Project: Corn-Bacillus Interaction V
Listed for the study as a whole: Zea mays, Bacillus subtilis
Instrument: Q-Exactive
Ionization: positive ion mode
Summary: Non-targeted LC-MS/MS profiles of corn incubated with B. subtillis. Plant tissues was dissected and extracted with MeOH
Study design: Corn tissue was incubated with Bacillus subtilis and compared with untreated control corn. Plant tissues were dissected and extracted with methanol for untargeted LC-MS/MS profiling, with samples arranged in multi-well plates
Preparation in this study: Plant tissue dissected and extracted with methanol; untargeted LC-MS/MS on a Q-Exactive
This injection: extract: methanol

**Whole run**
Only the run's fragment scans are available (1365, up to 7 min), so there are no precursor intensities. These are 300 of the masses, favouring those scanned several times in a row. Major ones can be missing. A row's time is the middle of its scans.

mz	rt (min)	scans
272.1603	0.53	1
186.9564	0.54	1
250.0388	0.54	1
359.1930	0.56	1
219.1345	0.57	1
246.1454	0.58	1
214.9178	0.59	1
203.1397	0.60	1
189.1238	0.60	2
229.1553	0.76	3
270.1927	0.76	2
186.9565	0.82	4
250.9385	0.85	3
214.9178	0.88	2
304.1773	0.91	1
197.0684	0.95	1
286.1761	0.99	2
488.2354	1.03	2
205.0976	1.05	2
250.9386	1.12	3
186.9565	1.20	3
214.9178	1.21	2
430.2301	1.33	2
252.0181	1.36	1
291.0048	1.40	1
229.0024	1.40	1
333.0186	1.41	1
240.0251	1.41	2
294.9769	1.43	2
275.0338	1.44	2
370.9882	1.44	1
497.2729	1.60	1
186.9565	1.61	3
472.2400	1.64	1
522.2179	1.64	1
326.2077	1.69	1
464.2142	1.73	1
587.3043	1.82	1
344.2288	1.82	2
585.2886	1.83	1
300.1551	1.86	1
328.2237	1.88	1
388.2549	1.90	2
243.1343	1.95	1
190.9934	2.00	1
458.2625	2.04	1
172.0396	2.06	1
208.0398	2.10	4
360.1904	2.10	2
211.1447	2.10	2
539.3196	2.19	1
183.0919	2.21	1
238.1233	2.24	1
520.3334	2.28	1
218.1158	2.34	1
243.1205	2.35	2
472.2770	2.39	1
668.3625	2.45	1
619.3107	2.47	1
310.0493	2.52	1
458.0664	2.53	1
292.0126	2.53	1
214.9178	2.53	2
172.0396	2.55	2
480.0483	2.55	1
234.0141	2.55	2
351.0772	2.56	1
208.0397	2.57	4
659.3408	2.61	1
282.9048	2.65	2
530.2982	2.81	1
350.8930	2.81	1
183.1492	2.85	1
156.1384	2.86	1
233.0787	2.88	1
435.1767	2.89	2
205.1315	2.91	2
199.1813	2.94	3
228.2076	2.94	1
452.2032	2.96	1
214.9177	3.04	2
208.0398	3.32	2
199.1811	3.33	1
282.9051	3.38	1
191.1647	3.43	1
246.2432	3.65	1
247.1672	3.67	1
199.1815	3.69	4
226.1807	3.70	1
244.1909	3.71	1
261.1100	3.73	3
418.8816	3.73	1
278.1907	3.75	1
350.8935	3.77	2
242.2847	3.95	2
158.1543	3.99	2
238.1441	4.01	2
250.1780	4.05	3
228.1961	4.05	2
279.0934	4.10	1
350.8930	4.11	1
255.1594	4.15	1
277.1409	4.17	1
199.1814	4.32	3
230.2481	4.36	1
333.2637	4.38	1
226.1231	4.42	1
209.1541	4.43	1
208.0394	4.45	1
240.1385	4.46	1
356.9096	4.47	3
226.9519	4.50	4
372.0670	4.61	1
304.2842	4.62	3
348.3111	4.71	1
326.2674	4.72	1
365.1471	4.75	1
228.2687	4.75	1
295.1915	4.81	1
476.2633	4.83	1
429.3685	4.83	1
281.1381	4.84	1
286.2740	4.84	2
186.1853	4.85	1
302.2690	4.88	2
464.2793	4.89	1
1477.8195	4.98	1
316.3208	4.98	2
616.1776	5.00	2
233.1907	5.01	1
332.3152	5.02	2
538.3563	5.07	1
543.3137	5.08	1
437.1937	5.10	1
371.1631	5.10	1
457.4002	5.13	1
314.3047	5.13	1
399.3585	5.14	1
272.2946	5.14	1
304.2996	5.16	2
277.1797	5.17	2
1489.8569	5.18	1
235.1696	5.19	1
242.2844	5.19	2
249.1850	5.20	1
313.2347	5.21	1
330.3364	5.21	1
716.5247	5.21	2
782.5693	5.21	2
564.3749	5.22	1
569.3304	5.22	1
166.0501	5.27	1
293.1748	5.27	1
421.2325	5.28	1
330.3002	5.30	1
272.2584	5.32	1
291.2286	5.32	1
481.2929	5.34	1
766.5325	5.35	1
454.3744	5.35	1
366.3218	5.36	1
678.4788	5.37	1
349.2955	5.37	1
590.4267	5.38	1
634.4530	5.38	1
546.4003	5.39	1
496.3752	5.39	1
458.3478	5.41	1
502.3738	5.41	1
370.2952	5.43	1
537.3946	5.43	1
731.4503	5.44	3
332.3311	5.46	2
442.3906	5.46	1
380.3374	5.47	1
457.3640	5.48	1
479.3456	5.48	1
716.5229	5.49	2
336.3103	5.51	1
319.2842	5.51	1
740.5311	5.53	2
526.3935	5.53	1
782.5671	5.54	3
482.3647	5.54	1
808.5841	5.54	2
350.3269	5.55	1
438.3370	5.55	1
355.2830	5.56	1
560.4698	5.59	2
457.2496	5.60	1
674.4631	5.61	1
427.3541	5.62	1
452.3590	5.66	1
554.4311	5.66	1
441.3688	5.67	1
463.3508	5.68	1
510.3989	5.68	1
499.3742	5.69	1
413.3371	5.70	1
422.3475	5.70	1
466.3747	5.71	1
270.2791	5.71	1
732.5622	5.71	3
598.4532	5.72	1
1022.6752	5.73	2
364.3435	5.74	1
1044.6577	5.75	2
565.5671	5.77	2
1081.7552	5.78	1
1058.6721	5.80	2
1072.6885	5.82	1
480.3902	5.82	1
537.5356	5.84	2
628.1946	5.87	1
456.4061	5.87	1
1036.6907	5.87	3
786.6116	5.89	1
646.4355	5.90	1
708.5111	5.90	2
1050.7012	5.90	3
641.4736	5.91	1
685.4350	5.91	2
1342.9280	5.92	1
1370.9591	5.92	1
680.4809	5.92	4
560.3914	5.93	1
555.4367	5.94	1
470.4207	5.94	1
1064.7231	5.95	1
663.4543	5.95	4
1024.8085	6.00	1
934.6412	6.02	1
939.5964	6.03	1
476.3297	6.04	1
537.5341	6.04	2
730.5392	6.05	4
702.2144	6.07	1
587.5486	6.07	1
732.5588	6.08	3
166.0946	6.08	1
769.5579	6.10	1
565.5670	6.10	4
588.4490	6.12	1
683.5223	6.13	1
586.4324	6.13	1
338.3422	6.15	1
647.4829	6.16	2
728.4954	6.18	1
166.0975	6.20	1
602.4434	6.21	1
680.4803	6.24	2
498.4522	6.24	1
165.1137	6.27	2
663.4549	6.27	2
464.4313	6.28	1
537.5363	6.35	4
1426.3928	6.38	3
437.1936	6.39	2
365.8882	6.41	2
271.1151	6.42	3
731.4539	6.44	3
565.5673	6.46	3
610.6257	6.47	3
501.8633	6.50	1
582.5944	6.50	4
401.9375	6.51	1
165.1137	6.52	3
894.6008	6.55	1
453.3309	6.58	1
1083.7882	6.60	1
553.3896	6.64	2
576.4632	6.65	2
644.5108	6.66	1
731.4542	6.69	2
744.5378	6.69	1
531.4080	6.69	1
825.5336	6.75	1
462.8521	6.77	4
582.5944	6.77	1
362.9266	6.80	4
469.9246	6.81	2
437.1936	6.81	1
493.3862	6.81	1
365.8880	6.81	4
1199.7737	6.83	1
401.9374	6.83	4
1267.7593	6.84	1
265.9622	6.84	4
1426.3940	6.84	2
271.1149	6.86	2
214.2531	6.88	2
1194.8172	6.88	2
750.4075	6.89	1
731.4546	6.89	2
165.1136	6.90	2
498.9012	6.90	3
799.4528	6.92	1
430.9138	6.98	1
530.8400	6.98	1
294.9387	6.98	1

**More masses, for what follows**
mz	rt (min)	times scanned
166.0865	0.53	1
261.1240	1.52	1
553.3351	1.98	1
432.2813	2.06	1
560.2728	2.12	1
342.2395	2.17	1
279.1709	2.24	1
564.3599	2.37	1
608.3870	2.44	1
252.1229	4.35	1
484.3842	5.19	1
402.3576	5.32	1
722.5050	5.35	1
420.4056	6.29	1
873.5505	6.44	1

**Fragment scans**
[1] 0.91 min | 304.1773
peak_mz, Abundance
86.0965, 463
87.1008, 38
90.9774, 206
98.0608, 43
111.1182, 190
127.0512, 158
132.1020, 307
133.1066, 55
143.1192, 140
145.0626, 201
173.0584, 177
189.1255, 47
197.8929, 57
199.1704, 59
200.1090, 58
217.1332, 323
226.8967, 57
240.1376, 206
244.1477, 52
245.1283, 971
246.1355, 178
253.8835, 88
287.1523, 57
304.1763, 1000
Tentatively N=C(N)NCCCC1NC(=O)C(Cc2ccccc2)NC1=O or a related isomer (C15H21N5O2, [M+H]+). (p = 0.70). Class: Carboxylic acids and derivatives.
Annotated peaks: 86.0965 C5H12N+ | 98.0608 C5H8NO+ | 127.0512 C5H7N2O2+ | 132.1020 C6H14NO2+ | 145.0626 C8H7N3+• | 173.0584 C9H7N3O+• | 217.1332 C13H17N2O+ (loss of C2H5N3O) | 240.1376 C14H16N4+• | 245.1283 C14H17N2O2+ (loss of CH5N3) | 246.1355 C12H16N5O+ (loss of C3H6O) | 304.1763 C15H22N5O2+ precursor

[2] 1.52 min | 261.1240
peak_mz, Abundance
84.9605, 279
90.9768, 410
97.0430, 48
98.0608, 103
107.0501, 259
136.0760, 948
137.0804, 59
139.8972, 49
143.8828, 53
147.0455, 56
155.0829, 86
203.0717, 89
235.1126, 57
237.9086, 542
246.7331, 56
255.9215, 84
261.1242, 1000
[M+H]+ of C14H16N2O3; probably cyclo(tyrosyl-prolyl), O=C1NC(Cc2ccc(O)cc2)C(=O)N2CCCC12 or a near isomer. (p = 0.80). Class: Carboxylic acids and derivatives.
Annotated peaks: 98.0608 C5H8NO+ | 107.0501 C7H7O+ | 136.0760 C8H10NO+ | 261.1242 C14H17N2O3+ precursor

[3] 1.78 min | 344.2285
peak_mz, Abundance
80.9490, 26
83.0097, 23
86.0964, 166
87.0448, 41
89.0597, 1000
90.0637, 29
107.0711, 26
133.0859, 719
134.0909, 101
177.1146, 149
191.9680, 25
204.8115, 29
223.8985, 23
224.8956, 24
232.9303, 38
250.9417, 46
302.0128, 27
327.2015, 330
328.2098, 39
Best structure, with high confidence: heptaethylene glycol, OCCOCCOCCOCCOCCOCCOCCO (C14H30O8, [M+NH4]+). (p = 0.94). Class: Organooxygen compounds.
Annotated peaks: 87.0448 C4H7O2+ | 89.0597 C4H9O2+ (piece *CCOCCO) | 133.0859 C6H13O3+ (piece *CCOCCOCCO) | 177.1146 C11H15NO+• | 327.2015 C14H31O8+ (loss of NH3)
Candidates for C14H30O8 [M+NH4]+, with the chance of each: heptaethylene glycol, OCCOCCOCCOCCOCCOCCOCCO: 94% | not listed: 6%

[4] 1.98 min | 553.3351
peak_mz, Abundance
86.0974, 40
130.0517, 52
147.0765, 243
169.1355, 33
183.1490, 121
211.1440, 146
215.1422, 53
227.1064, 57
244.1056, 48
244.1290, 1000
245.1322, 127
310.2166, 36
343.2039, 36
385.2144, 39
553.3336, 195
Tentatively CC(C)CC(N)C(=O)N1CCCC1C(=O)NC(C(=O)N1CCCC1C(=O)NC(CCC(N)=O)C(=O)O)C(C)C or a related isomer (C26H44N6O7, [M+H]+). (p = 0.54).
Annotated peaks: 147.0765 C5H11N2O3+ | 183.1490 C10H19N2O+ | 211.1440 C11H19N2O2+ | 227.1064 C15H15O2+ | 244.1290 C10H18N3O4+ | 553.3336 C26H45N6O7+ precursor

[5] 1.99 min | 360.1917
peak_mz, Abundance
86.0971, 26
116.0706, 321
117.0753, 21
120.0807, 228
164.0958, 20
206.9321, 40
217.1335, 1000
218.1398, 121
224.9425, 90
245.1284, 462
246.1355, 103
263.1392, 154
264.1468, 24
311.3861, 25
[M+H]+ of C19H25N3O4; probably Pro-Phe-Pro, O=C(NC(Cc1ccccc1)C(=O)N1CCCC1C(=O)O)C1CCCN1 or a near isomer. (p = 0.73). Class: Polypeptides.
Annotated peaks: 116.0706 C5H10NO2+ | 120.0807 C8H10N+ | 217.1335 C13H17N2O+ | 245.1284 C14H17N2O2+ | 246.1355 C14H18N2O2+• | 263.1392 C14H19N2O3+ (loss of C5H7NO)

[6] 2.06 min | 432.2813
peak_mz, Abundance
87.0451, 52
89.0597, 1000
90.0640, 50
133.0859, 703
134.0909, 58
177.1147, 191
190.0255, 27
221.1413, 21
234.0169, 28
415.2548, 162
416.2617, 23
[M+NH4]+ of C18H38O10, probably Nonaethylene glycol, OCCOCCOCCOCCOCCOCCOCCOCCOCCO. (p = 0.87). Class: Organooxygen compounds.
Annotated peaks: 87.0451 C4H7O2+ | 89.0597 C4H9O2+ (piece *CCOCCO) | 133.0859 C6H13O3+ (piece *CCOCCOCCO) | 177.1147 C11H15NO+• | 415.2548 C18H39O10+ (loss of NH3)
Candidates for C18H38O10 [M+NH4]+, with the chance of each: Nonaethylene glycol, OCCOCCOCCOCCOCCOCCOCCOCCOCCO: 87% | not listed: 13%

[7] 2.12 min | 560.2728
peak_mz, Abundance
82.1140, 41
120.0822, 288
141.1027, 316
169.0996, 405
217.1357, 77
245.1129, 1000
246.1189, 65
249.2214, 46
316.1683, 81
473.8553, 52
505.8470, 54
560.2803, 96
[M+H]+ of C27H37N5O8; probably CC(N)C(=O)N1CCCC1C(=O)NC(Cc1ccccc1)C(=O)N1CCCC1C(=O)NC(CCC(=O)O)C(=O)O or a near isomer. (p = 0.76). Class: Polypeptides.
Annotated peaks: 141.1027 C7H13N2O+ | 245.1129 C10H17N2O5+ | 249.2214 C17H29O+

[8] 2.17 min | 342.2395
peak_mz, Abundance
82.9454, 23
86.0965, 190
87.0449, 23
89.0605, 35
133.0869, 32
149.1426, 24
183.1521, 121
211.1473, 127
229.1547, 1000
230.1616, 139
[M+H]+ of C17H31N3O4: diprotin A, CCC(C)C(N)C(=O)N1CCCC1C(=O)NC(C(=O)O)C(C)CC, or an isomer much like it. (p = 0.97).
Annotated peaks: 86.0965 C5H12N+ | 211.1473 C16H19+ | 229.1547 C11H21N2O3+
Candidates for C17H31N3O4 [M+H]+, with the chance of each: diprotin A, CCC(C)C(N)C(=O)N1CCCC1C(=O)NC(C(=O)O)C(C)CC: 20% | Leu-Pro-Ile, CCC(C)C(NC(=O)C1CCCN1C(=O)C(N)CC(C)C)C(=O)O: 7% | Ile-Pro-Leu, CCC(C)C(N)C(=O)N1CCCC1C(=O)NC(CC(C)C)C(=O)O: 6% | Leu-Pro-Leu, CC(C)CC(N)C(=O)N1CCCC1C(=O)NC(CC(C)C)C(=O)O: 5% | not listed: 62%

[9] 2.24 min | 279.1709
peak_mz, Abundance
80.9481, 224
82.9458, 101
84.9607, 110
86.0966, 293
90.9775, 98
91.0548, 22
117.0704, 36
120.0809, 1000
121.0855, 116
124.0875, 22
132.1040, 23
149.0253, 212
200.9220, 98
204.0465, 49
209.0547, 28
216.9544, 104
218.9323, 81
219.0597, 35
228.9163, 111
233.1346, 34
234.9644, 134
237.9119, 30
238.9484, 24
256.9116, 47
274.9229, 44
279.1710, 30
Tentatively H-Leu-Phe-OH, CC(C)CC(N)C(=O)NC(Cc1ccccc1)C(=O)O or a related isomer (C15H22N2O3, [M+H]+). (p = 0.54). Class: Carboxylic acids and derivatives. This scan alone may not settle the call.
Annotated peaks: 86.0966 C5H12N+ | 120.0809 C8H10N+ | 279.1710 C15H23N2O3+ precursor
Candidates for C15H22N2O3 [M+H]+, with the chance of each: H-Leu-Phe-OH, CC(C)CC(N)C(=O)NC(Cc1ccccc1)C(=O)O: 29% | H-Ile-Phe, CCC(C)C(N)C(=O)NC(Cc1ccccc1)C(=O)O: 4% | not listed: 67%

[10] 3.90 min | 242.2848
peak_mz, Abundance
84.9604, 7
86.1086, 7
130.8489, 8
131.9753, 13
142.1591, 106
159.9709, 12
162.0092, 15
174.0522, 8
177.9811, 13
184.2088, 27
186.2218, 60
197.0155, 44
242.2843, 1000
Best structure, with high confidence: Tetrabutylammonium, CCCC[N+](CCCC)(CCCC)CCCC (C16H36N, [M]+). (p = 0.94). Class: Organonitrogen compounds.
Annotated peaks: 142.1591 C9H20N+ | 186.2218 C12H28N+ (loss of C4H8) | 242.2843 C16H36N+ precursor
Candidates for C16H36N [M]+, with the chance of each: Tetrabutylammonium, CCCC[N+](CCCC)(CCCC)CCCC: 94% | not listed: 6%

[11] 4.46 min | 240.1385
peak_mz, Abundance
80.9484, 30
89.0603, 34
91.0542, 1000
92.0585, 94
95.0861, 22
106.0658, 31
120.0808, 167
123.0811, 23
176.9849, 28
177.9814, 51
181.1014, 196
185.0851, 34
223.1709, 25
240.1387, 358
[M+H]+ of C16H17NO; best candidate, uncertain: N,N-dibenzylacetamide, CC(=O)N(Cc1ccccc1)Cc1ccccc1. (p = 0.58). Class: Benzene and substituted derivatives.
Annotated peaks: 91.0542 C7H7+ | 120.0808 C8H10N+ | 181.1014 C14H13+ (loss of C2H5NO) | 240.1387 C16H18NO+ precursor
Candidates for C16H17NO [M+H]+, with the chance of each: N,N-dibenzylacetamide, CC(=O)N(Cc1ccccc1)Cc1ccccc1: 58% | not listed: 42%

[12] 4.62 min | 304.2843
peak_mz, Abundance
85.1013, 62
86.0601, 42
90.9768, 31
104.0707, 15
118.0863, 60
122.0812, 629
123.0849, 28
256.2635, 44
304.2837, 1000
Tentatively N,N-bis(2-hydroxyethyl)tridecan-1-amine oxide, CCCCCCCCCCCCC[N+]([O-])(CCO)CCO or a related isomer (C17H37NO3, [M+H]+). (p = 0.69). Class: Organonitrogen compounds.
Annotated peaks: 85.1013 C6H13+ | 86.0601 C4H8NO+ | 118.0863 C5H12NO2+ | 122.0812 C4H12NO3+ | 256.2635 C16H34NO+ (loss of CH4O2) | 304.2837 C17H38NO3+ precursor

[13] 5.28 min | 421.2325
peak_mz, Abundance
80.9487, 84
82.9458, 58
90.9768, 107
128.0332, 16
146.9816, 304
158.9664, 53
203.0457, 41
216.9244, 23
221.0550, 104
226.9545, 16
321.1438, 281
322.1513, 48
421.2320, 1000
[M+Na]+ of C18H39O7P: Tri(butoxyethyl)phosphate, CCCCOCCOP(=O)(OCCOCCCC)OCCOCCCC, or an isomer much like it. This scan alone may not settle the call. (p = 0.90).
Annotated peaks: 146.9816 C2H5NaO4P+ | 221.0550 C6H15NaO5P+ | 321.1438 C12H27NaO6P+ | 421.2320 C18H39NaO7P+ precursor
Candidates for C18H39O7P [M+Na]+, with the chance of each: Tri(butoxyethyl)phosphate, CCCCOCCOP(=O)(OCCOCCCC)OCCOCCCC: 47% | not listed: 53%

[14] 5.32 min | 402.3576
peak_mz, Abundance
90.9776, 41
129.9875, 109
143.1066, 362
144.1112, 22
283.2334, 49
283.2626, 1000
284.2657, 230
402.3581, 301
Tentatively 2-hexadecanoyloxyethyl-bis(2-hydroxyethyl)-methylazanium, CCCCCCCCCCCCCCCC(=O)OCC[N+](C)(CCO)CCO or a related isomer (C23H48NO4, [M]+). (p = 0.67).
Annotated peaks: 143.1066 C8H15O2+ | 283.2626 C18H35O2+ | 402.3581 C23H48NO4+ precursor

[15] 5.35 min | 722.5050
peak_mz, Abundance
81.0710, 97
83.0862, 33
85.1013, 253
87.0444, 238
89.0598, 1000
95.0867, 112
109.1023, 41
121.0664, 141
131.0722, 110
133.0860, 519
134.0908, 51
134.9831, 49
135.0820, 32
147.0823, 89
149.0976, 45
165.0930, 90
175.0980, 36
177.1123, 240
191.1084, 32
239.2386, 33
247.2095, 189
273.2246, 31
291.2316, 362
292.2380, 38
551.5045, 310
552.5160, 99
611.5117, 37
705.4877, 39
Tentatively CCCCCCCCCc1ccc(OCCOCCOCCOCCOCCOCCOCCOCCOCCOCCOCCO)cc1 or a related isomer (C37H68O12, [M+NH4]+). (p = 0.52). Class: Phenol ethers.
Annotated peaks: 85.1013 C6H13+ | 87.0444 C4H7O2+ | 89.0598 C4H9O2+ | 133.0860 C6H13O3+ | 177.1123 C8H17O4+ | 291.2316 C19H31O2+ | 551.5045 C35H67O4+
Candidates for C37H68O12 [M+NH4]+, with the chance of each: CCCCCCCCCc1ccc(OCCOCCOCCOCCOCCOCCOCCOCCOCCOCCOCCO)cc1: 37% | CCCCCCC(C)(C)c1ccc(OCCOCCOCCOCCOCCOCCOCCOCCOCCOCCOCCO)cc1: 11% | CCC(C)CCC(CC)c1ccc(OCCOCCOCCOCCOCCOCCOCCOCCOCCOCCOCCO)cc1: 6% | not listed: 46%

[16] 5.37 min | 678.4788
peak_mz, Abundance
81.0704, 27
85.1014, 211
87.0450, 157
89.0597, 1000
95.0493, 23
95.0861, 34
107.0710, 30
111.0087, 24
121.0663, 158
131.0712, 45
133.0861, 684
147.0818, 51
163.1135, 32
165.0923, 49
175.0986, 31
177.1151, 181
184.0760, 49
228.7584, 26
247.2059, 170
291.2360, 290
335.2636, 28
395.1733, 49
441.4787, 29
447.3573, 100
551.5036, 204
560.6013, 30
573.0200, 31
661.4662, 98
Tentatively CCCCCCCCCc1ccc(OCCOCCOCCOCCOCCOCCOCCOCCOCCOCCO)cc1 or a related isomer (C35H64O11, [M+NH4]+). (p = 0.52).
Annotated peaks: 85.1014 C6H13+ | 87.0450 C4H7O2+ | 89.0597 C4H9O2+ | 131.0712 C6H11O3+ | 133.0861 C6H13O3+ | 177.1151 C11H15NO+• | 184.0760 C12H10NO+ | 247.2059 C17H27O+
Candidates for C35H64O11 [M+NH4]+, with the chance of each: CCCCCCCCCc1ccc(OCCOCCOCCOCCOCCOCCOCCOCCOCCOCCO)cc1: 17% | CCCCCCC(C)(C)c1ccc(OCCOCCOCCOCCOCCOCCOCCOCCOCCOCCO)cc1: 14% | CC(C)CC(C)CC(C)c1ccc(OCCOCCOCCOCCOCCOCCOCCOCCOCCOCCO)cc1: 6% | not listed: 63%

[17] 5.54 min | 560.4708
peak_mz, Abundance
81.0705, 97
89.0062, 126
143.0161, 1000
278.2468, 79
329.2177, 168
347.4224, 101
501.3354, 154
Tentatively dodecyl 3-(3-oxo-3-tetradecoxypropyl)sulfanylpropanoate, CCCCCCCCCCCCCCOC(=O)CCSCCC(=O)OCCCCCCCCCCCC or a related isomer (C32H62O4S, [M+NH4]+). This scan alone may not settle the call. (p = 0.62).
Annotated peaks: 81.0705 C6H9+ | 89.0062 C3H5OS+ | 143.0161 C6H7O2S+

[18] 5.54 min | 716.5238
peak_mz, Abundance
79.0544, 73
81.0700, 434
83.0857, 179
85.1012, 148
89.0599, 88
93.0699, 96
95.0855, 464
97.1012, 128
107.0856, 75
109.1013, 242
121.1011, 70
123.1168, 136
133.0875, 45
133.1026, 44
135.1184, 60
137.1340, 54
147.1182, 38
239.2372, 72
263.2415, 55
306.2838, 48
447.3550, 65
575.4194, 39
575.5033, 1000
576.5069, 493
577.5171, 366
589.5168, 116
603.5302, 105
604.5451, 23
Lipid: PE 34:2 (C39H74NO8P, [M+H]+). Only the total of carbons and double bonds is known.
Annotated peaks: 79.0544 C6H7+ | 81.0700 C6H9+ | 83.0857 C6H11+ | 85.1012 C6H13+ | 93.0699 C7H9+ | 95.0855 C7H11+ | 97.1012 C7H13+ | 107.0856 C8H11+ | 109.1013 C8H13+ | 121.1011 C9H13+ | 123.1168 C9H15+ | 239.2372 C16H31O+ | 575.5033 C37H67O4+

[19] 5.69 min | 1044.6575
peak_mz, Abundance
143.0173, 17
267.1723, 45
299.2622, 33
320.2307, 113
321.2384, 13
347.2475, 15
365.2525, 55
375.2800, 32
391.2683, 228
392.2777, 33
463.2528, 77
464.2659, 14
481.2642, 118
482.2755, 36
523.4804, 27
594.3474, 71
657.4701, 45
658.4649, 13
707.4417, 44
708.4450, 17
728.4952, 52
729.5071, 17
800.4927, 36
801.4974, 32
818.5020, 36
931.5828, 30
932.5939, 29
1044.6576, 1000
Tentative: Surfactin B (C52H91N7O13, [M+Na]+), CC(C)CCCCCCCCC1CC(=O)NC(CCC(=O)O)C(=O)NC(CC(C)C)C(=O)NC(CC(C)C)C(=O)NC(C(C)C)C(=O)NC(CC(=O)O)C(=O)NC(CC(C)C)C(=O)NC(CC(C)C)C(=O)O1, or a close isomer. Branching and double-bond position are not determined by this spectrum. (Organic acids and derivatives / Peptidomimetics).
Annotated peaks: 267.1723 C17H24NaO+ | 320.2307 C16H31N3NaO2+ | 347.2475 C24H31N2+ | 375.2800 C26H35N2+ | 1044.6576 C52H91N7NaO13+ precursor

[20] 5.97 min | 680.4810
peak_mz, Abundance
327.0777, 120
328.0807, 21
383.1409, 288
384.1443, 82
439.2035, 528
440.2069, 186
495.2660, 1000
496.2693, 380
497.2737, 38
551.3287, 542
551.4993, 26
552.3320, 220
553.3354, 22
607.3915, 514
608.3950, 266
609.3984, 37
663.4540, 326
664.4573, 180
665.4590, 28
[M+NH4]+ of C42H63O4P, probably Tris(2,4-di-tert-butylphenyl)phosphate, CC(C)(C)c1ccc(OP(=O)(Oc2ccc(C(C)(C)C)cc2C(C)(C)C)Oc2ccc(C(C)(C)C)cc2C(C)(C)C)c(C(C)(C)C)c1. (p = 0.86). Class: Organic phosphoric acids and derivatives.
Annotated peaks: 327.0777 C18H16O4P+ | 383.1409 C22H24O4P+ | 439.2035 C26H32O4P+ | 495.2660 C30H40O4P+ | 551.3287 C34H48O4P+ | 607.3915 C38H56O4P+ (loss of C4H11N) | 663.4540 C42H64O4P+ (loss of NH3)
Candidates for C42H63O4P [M+NH4]+, with the chance of each: Tris(2,4-di-tert-butylphenyl)phosphate, CC(C)(C)c1ccc(OP(=O)(Oc2ccc(C(C)(C)C)cc2C(C)(C)C)Oc2ccc(C(C)(C)C)cc2C(C)(C)C)c(C(C)(C)C)c1: 86% | not listed: 14%

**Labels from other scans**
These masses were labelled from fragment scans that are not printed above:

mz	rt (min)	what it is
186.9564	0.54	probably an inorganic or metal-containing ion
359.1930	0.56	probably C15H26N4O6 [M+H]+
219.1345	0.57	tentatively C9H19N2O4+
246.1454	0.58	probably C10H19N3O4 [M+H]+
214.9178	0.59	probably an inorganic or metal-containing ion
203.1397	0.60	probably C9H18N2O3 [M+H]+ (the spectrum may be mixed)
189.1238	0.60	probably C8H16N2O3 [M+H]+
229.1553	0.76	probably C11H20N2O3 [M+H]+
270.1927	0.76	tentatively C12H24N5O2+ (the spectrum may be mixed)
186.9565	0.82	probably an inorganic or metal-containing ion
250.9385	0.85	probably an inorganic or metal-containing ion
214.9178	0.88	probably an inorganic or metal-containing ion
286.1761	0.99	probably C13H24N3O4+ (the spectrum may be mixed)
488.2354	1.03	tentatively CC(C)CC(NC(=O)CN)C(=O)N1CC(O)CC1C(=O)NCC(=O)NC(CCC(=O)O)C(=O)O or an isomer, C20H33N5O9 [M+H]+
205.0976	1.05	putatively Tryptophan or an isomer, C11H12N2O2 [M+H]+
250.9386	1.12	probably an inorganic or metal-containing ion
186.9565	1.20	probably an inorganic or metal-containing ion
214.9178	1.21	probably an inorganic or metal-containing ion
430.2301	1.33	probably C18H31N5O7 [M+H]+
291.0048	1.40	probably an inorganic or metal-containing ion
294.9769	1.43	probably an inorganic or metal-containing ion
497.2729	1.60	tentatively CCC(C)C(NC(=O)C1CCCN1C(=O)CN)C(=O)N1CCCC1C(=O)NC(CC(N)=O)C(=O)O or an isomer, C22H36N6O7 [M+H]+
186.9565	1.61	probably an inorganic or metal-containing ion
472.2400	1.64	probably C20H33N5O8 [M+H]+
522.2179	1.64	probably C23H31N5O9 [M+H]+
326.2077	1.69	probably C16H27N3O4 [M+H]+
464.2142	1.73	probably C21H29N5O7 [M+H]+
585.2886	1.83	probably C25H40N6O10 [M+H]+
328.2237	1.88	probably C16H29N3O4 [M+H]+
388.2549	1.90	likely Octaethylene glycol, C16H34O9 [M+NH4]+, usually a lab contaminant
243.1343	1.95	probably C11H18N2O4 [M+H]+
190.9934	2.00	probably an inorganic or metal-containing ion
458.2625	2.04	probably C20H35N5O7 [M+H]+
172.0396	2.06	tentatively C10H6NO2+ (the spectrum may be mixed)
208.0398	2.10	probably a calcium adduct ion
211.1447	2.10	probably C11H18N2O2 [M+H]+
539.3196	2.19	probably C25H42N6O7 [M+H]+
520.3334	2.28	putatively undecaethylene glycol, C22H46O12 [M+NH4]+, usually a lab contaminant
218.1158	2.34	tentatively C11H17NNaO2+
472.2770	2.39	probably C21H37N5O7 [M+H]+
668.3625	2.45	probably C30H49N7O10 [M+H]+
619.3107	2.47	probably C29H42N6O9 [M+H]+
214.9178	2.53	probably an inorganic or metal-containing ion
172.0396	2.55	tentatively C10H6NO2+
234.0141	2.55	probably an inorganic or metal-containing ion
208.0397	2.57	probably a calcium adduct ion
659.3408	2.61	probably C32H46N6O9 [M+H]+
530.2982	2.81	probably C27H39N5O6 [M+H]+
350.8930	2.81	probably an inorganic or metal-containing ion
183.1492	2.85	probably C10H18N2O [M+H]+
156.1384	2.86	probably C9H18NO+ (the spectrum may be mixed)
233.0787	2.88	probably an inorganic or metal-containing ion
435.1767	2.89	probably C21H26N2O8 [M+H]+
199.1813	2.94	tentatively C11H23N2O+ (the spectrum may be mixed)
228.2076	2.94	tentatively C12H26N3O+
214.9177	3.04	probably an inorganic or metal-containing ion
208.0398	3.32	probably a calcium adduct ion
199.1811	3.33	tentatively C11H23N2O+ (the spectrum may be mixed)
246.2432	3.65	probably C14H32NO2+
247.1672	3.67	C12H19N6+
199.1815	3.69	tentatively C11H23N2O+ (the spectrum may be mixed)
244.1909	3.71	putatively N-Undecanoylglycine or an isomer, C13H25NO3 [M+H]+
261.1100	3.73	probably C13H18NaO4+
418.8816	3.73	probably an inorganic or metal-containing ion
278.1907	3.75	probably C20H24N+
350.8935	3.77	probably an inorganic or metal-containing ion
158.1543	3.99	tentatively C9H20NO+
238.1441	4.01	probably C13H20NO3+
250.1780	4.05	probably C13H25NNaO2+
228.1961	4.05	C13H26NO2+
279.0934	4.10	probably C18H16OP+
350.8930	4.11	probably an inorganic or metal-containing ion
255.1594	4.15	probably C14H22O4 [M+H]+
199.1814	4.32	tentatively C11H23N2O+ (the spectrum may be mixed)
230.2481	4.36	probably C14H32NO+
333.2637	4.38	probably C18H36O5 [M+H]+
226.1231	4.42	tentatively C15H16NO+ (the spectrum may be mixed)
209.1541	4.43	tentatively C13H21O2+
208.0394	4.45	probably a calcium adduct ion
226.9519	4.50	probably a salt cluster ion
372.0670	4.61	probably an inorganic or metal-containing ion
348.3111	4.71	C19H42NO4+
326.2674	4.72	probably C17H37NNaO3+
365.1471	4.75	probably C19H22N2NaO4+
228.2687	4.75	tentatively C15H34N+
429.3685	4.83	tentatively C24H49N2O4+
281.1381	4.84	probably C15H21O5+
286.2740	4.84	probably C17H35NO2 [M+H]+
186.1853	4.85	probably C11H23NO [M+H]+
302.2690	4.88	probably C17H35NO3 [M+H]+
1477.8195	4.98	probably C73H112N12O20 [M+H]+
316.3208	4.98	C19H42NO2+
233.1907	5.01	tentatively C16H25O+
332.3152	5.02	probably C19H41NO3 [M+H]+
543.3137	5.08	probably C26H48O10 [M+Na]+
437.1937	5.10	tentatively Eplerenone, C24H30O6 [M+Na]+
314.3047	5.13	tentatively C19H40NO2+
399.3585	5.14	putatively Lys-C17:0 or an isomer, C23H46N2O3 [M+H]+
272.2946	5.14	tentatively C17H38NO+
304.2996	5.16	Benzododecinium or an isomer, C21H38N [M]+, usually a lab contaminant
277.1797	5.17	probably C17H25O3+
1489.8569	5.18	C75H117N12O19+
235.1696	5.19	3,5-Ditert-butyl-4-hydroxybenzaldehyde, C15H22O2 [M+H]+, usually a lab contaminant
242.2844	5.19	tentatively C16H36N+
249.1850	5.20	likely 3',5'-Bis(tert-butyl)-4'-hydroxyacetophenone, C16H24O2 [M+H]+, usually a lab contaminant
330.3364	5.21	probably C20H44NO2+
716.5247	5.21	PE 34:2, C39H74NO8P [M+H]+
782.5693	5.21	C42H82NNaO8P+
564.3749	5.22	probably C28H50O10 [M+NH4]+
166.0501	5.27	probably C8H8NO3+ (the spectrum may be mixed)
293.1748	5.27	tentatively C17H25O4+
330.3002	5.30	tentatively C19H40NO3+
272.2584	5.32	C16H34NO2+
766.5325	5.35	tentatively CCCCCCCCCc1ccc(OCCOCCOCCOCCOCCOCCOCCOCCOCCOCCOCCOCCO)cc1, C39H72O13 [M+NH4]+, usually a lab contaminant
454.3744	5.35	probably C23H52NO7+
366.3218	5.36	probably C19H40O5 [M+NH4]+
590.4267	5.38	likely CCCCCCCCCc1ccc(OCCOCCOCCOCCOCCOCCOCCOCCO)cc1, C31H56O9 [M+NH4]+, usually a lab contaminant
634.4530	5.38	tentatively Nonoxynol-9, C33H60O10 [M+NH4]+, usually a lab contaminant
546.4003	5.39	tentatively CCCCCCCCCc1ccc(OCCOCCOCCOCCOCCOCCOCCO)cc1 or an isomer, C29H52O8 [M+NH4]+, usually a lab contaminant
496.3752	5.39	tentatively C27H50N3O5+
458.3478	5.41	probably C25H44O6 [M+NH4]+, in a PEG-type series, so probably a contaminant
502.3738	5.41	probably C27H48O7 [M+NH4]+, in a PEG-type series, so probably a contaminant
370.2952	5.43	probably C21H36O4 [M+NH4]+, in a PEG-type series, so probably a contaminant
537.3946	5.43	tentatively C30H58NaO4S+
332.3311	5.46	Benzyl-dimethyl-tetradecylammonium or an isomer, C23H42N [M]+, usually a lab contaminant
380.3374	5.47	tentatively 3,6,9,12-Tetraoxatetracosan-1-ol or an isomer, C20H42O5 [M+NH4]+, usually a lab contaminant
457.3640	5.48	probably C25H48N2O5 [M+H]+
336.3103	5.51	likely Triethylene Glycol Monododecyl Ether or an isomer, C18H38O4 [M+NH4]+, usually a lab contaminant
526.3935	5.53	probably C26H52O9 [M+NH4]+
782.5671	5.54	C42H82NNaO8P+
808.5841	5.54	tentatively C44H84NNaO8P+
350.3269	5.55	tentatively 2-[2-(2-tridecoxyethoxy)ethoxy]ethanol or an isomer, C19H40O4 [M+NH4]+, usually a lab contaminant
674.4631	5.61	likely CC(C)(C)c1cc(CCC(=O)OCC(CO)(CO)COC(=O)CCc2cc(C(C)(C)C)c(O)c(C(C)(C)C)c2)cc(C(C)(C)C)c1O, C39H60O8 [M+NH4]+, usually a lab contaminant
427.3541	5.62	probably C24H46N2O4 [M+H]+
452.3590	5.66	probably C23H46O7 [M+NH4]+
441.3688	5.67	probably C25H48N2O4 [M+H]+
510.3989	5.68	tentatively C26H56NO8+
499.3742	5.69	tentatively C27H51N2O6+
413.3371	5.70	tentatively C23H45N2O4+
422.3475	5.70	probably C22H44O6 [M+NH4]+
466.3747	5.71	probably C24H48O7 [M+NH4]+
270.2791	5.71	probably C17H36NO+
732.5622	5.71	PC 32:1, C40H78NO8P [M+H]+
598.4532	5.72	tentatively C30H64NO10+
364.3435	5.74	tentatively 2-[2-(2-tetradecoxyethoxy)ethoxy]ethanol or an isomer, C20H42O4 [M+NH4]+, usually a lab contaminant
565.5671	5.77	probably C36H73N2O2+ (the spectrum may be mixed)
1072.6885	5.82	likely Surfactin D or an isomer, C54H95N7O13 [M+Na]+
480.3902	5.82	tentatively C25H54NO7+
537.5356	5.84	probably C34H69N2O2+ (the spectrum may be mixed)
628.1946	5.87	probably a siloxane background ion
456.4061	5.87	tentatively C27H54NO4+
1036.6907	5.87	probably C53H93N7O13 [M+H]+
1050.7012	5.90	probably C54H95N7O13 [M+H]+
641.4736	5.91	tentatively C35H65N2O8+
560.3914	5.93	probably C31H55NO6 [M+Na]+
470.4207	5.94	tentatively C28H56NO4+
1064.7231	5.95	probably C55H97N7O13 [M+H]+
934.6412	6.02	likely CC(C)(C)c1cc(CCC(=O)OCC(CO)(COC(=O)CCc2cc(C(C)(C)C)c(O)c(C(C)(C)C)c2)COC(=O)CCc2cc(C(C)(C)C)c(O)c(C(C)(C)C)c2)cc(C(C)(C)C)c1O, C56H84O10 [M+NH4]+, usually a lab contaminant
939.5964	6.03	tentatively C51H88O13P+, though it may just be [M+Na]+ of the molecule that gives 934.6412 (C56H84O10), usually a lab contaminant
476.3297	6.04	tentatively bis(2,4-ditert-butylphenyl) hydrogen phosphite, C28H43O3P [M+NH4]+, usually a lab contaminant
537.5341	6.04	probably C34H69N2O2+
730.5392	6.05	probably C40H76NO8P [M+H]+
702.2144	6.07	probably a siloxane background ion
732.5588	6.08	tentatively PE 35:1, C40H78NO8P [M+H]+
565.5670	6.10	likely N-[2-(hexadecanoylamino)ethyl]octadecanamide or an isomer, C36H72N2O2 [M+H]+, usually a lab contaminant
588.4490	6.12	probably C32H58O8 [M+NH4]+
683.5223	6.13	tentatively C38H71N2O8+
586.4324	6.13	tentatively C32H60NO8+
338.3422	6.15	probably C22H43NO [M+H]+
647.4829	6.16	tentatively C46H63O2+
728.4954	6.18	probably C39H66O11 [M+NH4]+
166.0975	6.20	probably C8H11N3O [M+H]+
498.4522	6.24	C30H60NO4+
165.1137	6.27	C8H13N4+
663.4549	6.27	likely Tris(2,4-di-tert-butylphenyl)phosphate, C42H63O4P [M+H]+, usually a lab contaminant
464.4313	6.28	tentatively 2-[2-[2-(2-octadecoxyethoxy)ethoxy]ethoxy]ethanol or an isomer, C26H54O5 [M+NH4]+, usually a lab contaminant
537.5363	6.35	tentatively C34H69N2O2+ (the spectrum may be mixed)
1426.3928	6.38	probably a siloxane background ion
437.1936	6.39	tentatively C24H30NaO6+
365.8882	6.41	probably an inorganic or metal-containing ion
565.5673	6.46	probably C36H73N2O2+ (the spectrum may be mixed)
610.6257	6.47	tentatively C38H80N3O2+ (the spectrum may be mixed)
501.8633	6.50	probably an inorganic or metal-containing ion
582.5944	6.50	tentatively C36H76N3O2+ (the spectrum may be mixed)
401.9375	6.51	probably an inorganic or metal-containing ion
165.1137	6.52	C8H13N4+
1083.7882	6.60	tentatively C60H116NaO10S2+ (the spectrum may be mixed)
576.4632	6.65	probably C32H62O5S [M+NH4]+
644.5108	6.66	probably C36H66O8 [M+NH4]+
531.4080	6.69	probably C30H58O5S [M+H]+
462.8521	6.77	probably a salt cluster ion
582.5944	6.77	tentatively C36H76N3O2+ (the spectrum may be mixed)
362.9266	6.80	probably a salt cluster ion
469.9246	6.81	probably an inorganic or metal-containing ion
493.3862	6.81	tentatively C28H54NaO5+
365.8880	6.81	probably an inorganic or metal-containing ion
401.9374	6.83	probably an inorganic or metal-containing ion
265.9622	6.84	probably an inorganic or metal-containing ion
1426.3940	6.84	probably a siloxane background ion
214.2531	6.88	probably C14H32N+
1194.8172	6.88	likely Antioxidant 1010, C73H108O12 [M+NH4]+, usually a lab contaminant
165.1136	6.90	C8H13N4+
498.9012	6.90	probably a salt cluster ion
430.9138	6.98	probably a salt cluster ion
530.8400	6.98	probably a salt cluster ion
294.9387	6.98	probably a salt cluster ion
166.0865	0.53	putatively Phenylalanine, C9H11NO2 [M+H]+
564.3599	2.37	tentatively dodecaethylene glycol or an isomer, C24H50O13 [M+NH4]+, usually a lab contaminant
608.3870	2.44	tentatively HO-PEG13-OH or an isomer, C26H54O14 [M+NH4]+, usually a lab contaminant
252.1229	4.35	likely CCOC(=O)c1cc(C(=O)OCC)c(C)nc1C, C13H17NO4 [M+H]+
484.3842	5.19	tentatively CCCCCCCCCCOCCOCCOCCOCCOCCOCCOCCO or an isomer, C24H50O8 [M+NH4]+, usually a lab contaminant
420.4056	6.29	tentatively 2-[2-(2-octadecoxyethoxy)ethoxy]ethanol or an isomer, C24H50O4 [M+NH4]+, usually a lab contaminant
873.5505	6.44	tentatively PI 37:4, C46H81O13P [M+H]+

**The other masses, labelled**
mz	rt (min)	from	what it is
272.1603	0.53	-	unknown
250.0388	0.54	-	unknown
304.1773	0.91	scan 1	tentatively N=C(N)NCCCC1NC(=O)C(Cc2ccccc2)NC1=O or an isomer, C15H21N5O2 [M+H]+
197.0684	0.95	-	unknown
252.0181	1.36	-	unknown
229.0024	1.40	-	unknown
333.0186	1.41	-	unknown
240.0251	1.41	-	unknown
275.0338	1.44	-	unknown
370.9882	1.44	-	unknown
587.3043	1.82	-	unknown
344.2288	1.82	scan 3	heptaethylene glycol, C14H30O8 [M+NH4]+, usually a lab contaminant
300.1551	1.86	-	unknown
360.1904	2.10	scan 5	likely Pro-Phe-Pro or an isomer, C19H25N3O4 [M+H]+
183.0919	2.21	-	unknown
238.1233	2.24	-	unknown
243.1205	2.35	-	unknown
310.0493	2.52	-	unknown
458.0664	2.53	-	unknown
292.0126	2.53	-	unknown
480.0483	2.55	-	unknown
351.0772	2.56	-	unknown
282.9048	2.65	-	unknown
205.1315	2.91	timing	probably [M+Na]+ of the molecule that gives 183.1492 (C10H18N2O)
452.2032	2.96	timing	probably [M+NH4]+ of the molecule that gives 435.1767 (C21H26N2O8)
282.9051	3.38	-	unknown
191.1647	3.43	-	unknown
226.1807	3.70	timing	probably [M+H-H2O]+ of the molecule that gives 244.1909 (putatively N-Undecanoylglycine or an isomer)
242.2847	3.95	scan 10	Tetrabutylammonium, C16H36N [M]+, usually a lab contaminant
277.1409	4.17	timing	probably [M+Na]+ of the molecule that gives 255.1594 (C14H22O4)
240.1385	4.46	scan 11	tentatively N,N-dibenzylacetamide, C16H17NO [M+H]+
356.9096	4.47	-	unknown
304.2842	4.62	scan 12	tentatively N,N-bis(2-hydroxyethyl)tridecan-1-amine oxide or an isomer, C17H37NO3 [M+H]+, usually a lab contaminant
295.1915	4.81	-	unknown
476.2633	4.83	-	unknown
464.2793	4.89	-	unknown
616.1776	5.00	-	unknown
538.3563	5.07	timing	probably [M+NH4]+ of the molecule that gives 543.3137 (C26H48O10)
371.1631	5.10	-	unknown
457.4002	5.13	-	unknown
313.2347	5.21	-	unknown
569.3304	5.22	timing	probably [M+Na]+ of the molecule that gives 564.3749 (C28H50O10)
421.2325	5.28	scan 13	likely Tri(butoxyethyl)phosphate or an isomer, C18H39O7P [M+Na]+, usually a lab contaminant
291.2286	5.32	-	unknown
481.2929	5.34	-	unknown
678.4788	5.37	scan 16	tentatively CCCCCCCCCc1ccc(OCCOCCOCCOCCOCCOCCOCCOCCOCCOCCO)cc1 or an isomer, C35H64O11 [M+NH4]+, usually a lab contaminant
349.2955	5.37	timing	probably [M+H]+ of the molecule that gives 366.3218 (C19H40O5)
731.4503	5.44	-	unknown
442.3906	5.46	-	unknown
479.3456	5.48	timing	probably [M+Na]+ of the molecule that gives 457.3640 (C25H48N2O5)
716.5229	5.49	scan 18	PE 34:2, C39H74NO8P [M+H]+
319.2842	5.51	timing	probably [M+H]+ of the molecule that gives 336.3103 (likely Triethylene Glycol Monododecyl Ether or an isomer), usually a lab contaminant
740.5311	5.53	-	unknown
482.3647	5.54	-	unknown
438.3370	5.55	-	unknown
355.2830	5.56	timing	probably [M+Na]+ of the molecule that gives 350.3269 (tentatively 2-[2-(2-tridecoxyethoxy)ethoxy]ethanol or an isomer), usually a lab contaminant
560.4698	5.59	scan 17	tentatively dodecyl 3-(3-oxo-3-tetradecoxypropyl)sulfanylpropanoate or an isomer, C32H62O4S [M+NH4]+, usually a lab contaminant
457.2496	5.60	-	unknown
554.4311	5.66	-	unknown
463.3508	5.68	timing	probably [M+Na]+ of the molecule that gives 441.3688 (C25H48N2O4)
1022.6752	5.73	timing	probably [M+H]+ of the molecule that gives 1044.6577 (tentatively Surfactin B or an isomer)
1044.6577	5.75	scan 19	tentatively Surfactin B or an isomer, C52H91N7O13 [M+Na]+
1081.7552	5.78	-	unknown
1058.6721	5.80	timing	probably [M+Na]+ of the molecule that gives 1036.6907 (C53H93N7O13)
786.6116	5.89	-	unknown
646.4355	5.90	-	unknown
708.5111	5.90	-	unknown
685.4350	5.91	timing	probably [M+Na]+ of the molecule that gives 680.4809 (likely Tris(2,4-di-tert-butylphenyl)phosphate), usually a lab contaminant
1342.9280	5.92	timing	probably [2M+NH4]+ of the molecule that gives 680.4809 (likely Tris(2,4-di-tert-butylphenyl)phosphate), usually a lab contaminant
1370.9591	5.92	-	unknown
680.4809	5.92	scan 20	likely Tris(2,4-di-tert-butylphenyl)phosphate, C42H63O4P [M+NH4]+, usually a lab contaminant
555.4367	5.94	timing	probably [M+NH4]+ of the molecule that gives 560.3914 (C31H55NO6)
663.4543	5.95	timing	probably [M+H]+ of the molecule that gives 680.4809 (likely Tris(2,4-di-tert-butylphenyl)phosphate), usually a lab contaminant
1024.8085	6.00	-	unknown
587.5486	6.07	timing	probably [M+Na]+ of the molecule that gives 565.5670 (likely N-[2-(hexadecanoylamino)ethyl]octadecanamide or an isomer), usually a lab contaminant
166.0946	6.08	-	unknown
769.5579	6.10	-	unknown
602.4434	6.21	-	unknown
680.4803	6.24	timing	probably [M+NH4]+ of the molecule that gives 663.4549 (likely Tris(2,4-di-tert-butylphenyl)phosphate), usually a lab contaminant
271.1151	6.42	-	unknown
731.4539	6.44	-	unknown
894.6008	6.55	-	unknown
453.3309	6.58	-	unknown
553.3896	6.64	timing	probably [M+Na]+ of the molecule that gives 531.4080 (C30H58O5S)
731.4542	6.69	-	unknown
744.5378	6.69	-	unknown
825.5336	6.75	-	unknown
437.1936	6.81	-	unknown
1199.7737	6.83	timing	probably [M+Na]+ of the molecule that gives 1194.8172 (likely Antioxidant 1010), usually a lab contaminant
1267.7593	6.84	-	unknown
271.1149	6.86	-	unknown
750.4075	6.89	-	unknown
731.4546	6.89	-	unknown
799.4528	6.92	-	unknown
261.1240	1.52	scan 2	likely cyclo(tyrosyl-prolyl) or an isomer, C14H16N2O3 [M+H]+
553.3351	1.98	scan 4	tentatively CC(C)CC(N)C(=O)N1CCCC1C(=O)NC(C(=O)N1CCCC1C(=O)NC(CCC(N)=O)C(=O)O)C(C)C or an isomer, C26H44N6O7 [M+H]+
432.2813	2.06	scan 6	likely Nonaethylene glycol, C18H38O10 [M+NH4]+, usually a lab contaminant
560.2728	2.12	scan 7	likely CC(N)C(=O)N1CCCC1C(=O)NC(Cc1ccccc1)C(=O)N1CCCC1C(=O)NC(CCC(=O)O)C(=O)O or an isomer, C27H37N5O8 [M+H]+
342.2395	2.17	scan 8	diprotin A or an isomer, C17H31N3O4 [M+H]+
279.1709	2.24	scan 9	tentatively H-Leu-Phe-OH or an isomer, C15H22N2O3 [M+H]+
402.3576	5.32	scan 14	tentatively 2-hexadecanoyloxyethyl-bis(2-hydroxyethyl)-methylazanium or an isomer, C23H48NO4 [M]+, usually a lab contaminant
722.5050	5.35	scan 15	tentatively CCCCCCCCCc1ccc(OCCOCCOCCOCCOCCOCCOCCOCCOCCOCCOCCO)cc1 or an isomer, C37H68O12 [M+NH4]+, usually a lab contaminant

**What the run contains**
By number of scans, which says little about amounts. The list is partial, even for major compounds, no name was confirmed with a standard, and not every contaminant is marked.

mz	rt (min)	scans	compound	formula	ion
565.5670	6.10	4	likely N-[2-(hexadecanoylamino)ethyl]octadecanamide or an isomer, usually a lab contaminant	C36H72N2O2	[M+H]+
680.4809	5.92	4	likely Tris(2,4-di-tert-butylphenyl)phosphate, usually a lab contaminant	C42H63O4P	[M+NH4]+
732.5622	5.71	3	PC 32:1	C40H78NO8P	[M+H]+
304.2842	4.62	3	tentatively N,N-bis(2-hydroxyethyl)tridecan-1-amine oxide or an isomer, usually a lab contaminant	C17H37NO3	[M+H]+
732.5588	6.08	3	tentatively PE 35:1	C40H78NO8P	[M+H]+
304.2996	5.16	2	Benzododecinium or an isomer, usually a lab contaminant	C21H38N	[M]+
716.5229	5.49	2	PE 34:2	C39H74NO8P	[M+H]+
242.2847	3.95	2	Tetrabutylammonium, usually a lab contaminant	C16H36N	[M]+
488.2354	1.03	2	tentatively CC(C)CC(NC(=O)CN)C(=O)N1CC(O)CC1C(=O)NCC(=O)NC(CCC(=O)O)C(=O)O or an isomer	C20H33N5O9	[M+H]+
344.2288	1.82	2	heptaethylene glycol, usually a lab contaminant	C14H30O8	[M+NH4]+
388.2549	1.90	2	likely Octaethylene glycol, usually a lab contaminant	C16H34O9	[M+NH4]+
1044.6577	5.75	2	tentatively Surfactin B or an isomer	C52H91N7O13	[M+Na]+
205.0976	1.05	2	putatively Tryptophan or an isomer	C11H12N2O2	[M+H]+
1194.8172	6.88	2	likely Antioxidant 1010, usually a lab contaminant	C73H108O12	[M+NH4]+
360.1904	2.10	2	likely Pro-Phe-Pro or an isomer	C19H25N3O4	[M+H]+
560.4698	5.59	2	tentatively dodecyl 3-(3-oxo-3-tetradecoxypropyl)sulfanylpropanoate or an isomer, usually a lab contaminant	C32H62O4S	[M+NH4]+
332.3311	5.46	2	Benzyl-dimethyl-tetradecylammonium or an isomer, usually a lab contaminant	C23H42N	[M]+
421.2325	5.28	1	likely Tri(butoxyethyl)phosphate or an isomer, usually a lab contaminant	C18H39O7P	[M+Na]+
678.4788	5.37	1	tentatively CCCCCCCCCc1ccc(OCCOCCOCCOCCOCCOCCOCCOCCOCCOCCO)cc1 or an isomer, usually a lab contaminant	C35H64O11	[M+NH4]+
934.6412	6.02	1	likely CC(C)(C)c1cc(CCC(=O)OCC(CO)(COC(=O)CCc2cc(C(C)(C)C)c(O)c(C(C)(C)C)c2)COC(=O)CCc2cc(C(C)(C)C)c(O)c(C(C)(C)C)c2)cc(C(C)(C)C)c1O, usually a lab contaminant	C56H84O10	[M+NH4]+
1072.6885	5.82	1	likely Surfactin D or an isomer	C54H95N7O13	[M+Na]+
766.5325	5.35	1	tentatively CCCCCCCCCc1ccc(OCCOCCOCCOCCOCCOCCOCCOCCOCCOCCOCCOCCO)cc1, usually a lab contaminant	C39H72O13	[M+NH4]+
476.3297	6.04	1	tentatively bis(2,4-ditert-butylphenyl) hydrogen phosphite, usually a lab contaminant	C28H43O3P	[M+NH4]+
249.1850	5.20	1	likely 3',5'-Bis(tert-butyl)-4'-hydroxyacetophenone, usually a lab contaminant	C16H24O2	[M+H]+
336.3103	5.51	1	likely Triethylene Glycol Monododecyl Ether or an isomer, usually a lab contaminant	C18H38O4	[M+NH4]+
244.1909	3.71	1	putatively N-Undecanoylglycine or an isomer	C13H25NO3	[M+H]+
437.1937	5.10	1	tentatively Eplerenone	C24H30O6	[M+Na]+
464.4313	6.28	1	tentatively 2-[2-[2-(2-octadecoxyethoxy)ethoxy]ethoxy]ethanol or an isomer, usually a lab contaminant	C26H54O5	[M+NH4]+
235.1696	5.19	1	3,5-Ditert-butyl-4-hydroxybenzaldehyde, usually a lab contaminant	C15H22O2	[M+H]+
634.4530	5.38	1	tentatively Nonoxynol-9, usually a lab contaminant	C33H60O10	[M+NH4]+
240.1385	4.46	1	tentatively N,N-dibenzylacetamide	C16H17NO	[M+H]+
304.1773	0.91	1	tentatively N=C(N)NCCCC1NC(=O)C(Cc2ccccc2)NC1=O or an isomer	C15H21N5O2	[M+H]+
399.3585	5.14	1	putatively Lys-C17:0 or an isomer	C23H46N2O3	[M+H]+
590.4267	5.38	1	likely CCCCCCCCCc1ccc(OCCOCCOCCOCCOCCOCCOCCOCCO)cc1, usually a lab contaminant	C31H56O9	[M+NH4]+
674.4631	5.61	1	likely CC(C)(C)c1cc(CCC(=O)OCC(CO)(CO)COC(=O)CCc2cc(C(C)(C)C)c(O)c(C(C)(C)C)c2)cc(C(C)(C)C)c1O, usually a lab contaminant	C39H60O8	[M+NH4]+
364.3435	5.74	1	tentatively 2-[2-(2-tetradecoxyethoxy)ethoxy]ethanol or an isomer, usually a lab contaminant	C20H42O4	[M+NH4]+
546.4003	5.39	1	tentatively CCCCCCCCCc1ccc(OCCOCCOCCOCCOCCOCCOCCO)cc1 or an isomer, usually a lab contaminant	C29H52O8	[M+NH4]+
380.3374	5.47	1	tentatively 3,6,9,12-Tetraoxatetracosan-1-ol or an isomer, usually a lab contaminant	C20H42O5	[M+NH4]+
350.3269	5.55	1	tentatively 2-[2-(2-tridecoxyethoxy)ethoxy]ethanol or an isomer, usually a lab contaminant	C19H40O4	[M+NH4]+
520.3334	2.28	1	putatively undecaethylene glycol, usually a lab contaminant	C22H46O12	[M+NH4]+
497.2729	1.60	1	tentatively CCC(C)C(NC(=O)C1CCCN1C(=O)CN)C(=O)N1CCCC1C(=O)NC(CC(N)=O)C(=O)O or an isomer	C22H36N6O7	[M+H]+
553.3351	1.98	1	tentatively CC(C)CC(N)C(=O)N1CCCC1C(=O)NC(C(=O)N1CCCC1C(=O)NC(CCC(N)=O)C(=O)O)C(C)C or an isomer	C26H44N6O7	[M+H]+
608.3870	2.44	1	tentatively HO-PEG13-OH or an isomer, usually a lab contaminant	C26H54O14	[M+NH4]+
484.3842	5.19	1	tentatively CCCCCCCCCCOCCOCCOCCOCCOCCOCCOCCO or an isomer, usually a lab contaminant	C24H50O8	[M+NH4]+
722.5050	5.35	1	tentatively CCCCCCCCCc1ccc(OCCOCCOCCOCCOCCOCCOCCOCCOCCOCCOCCO)cc1 or an isomer, usually a lab contaminant	C37H68O12	[M+NH4]+
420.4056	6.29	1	tentatively 2-[2-(2-octadecoxyethoxy)ethoxy]ethanol or an isomer, usually a lab contaminant	C24H50O4	[M+NH4]+
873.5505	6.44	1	tentatively PI 37:4	C46H81O13P	[M+H]+
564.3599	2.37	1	tentatively dodecaethylene glycol or an isomer, usually a lab contaminant	C24H50O13	[M+NH4]+
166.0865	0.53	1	putatively Phenylalanine	C9H11NO2	[M+H]+
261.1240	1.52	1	likely cyclo(tyrosyl-prolyl) or an isomer	C14H16N2O3	[M+H]+
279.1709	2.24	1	tentatively H-Leu-Phe-OH or an isomer	C15H22N2O3	[M+H]+
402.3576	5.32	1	tentatively 2-hexadecanoyloxyethyl-bis(2-hydroxyethyl)-methylazanium or an isomer, usually a lab contaminant	C23H48NO4	[M]+
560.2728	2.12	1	likely CC(N)C(=O)N1CCCC1C(=O)NC(Cc1ccccc1)C(=O)N1CCCC1C(=O)NC(CCC(=O)O)C(=O)O or an isomer	C27H37N5O8	[M+H]+
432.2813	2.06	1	likely Nonaethylene glycol, usually a lab contaminant	C18H38O10	[M+NH4]+
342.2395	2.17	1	diprotin A or an isomer	C17H31N3O4	[M+H]+
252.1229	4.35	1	likely CCOC(=O)c1cc(C(=O)OCC)c(C)nc1C	C13H17NO4	[M+H]+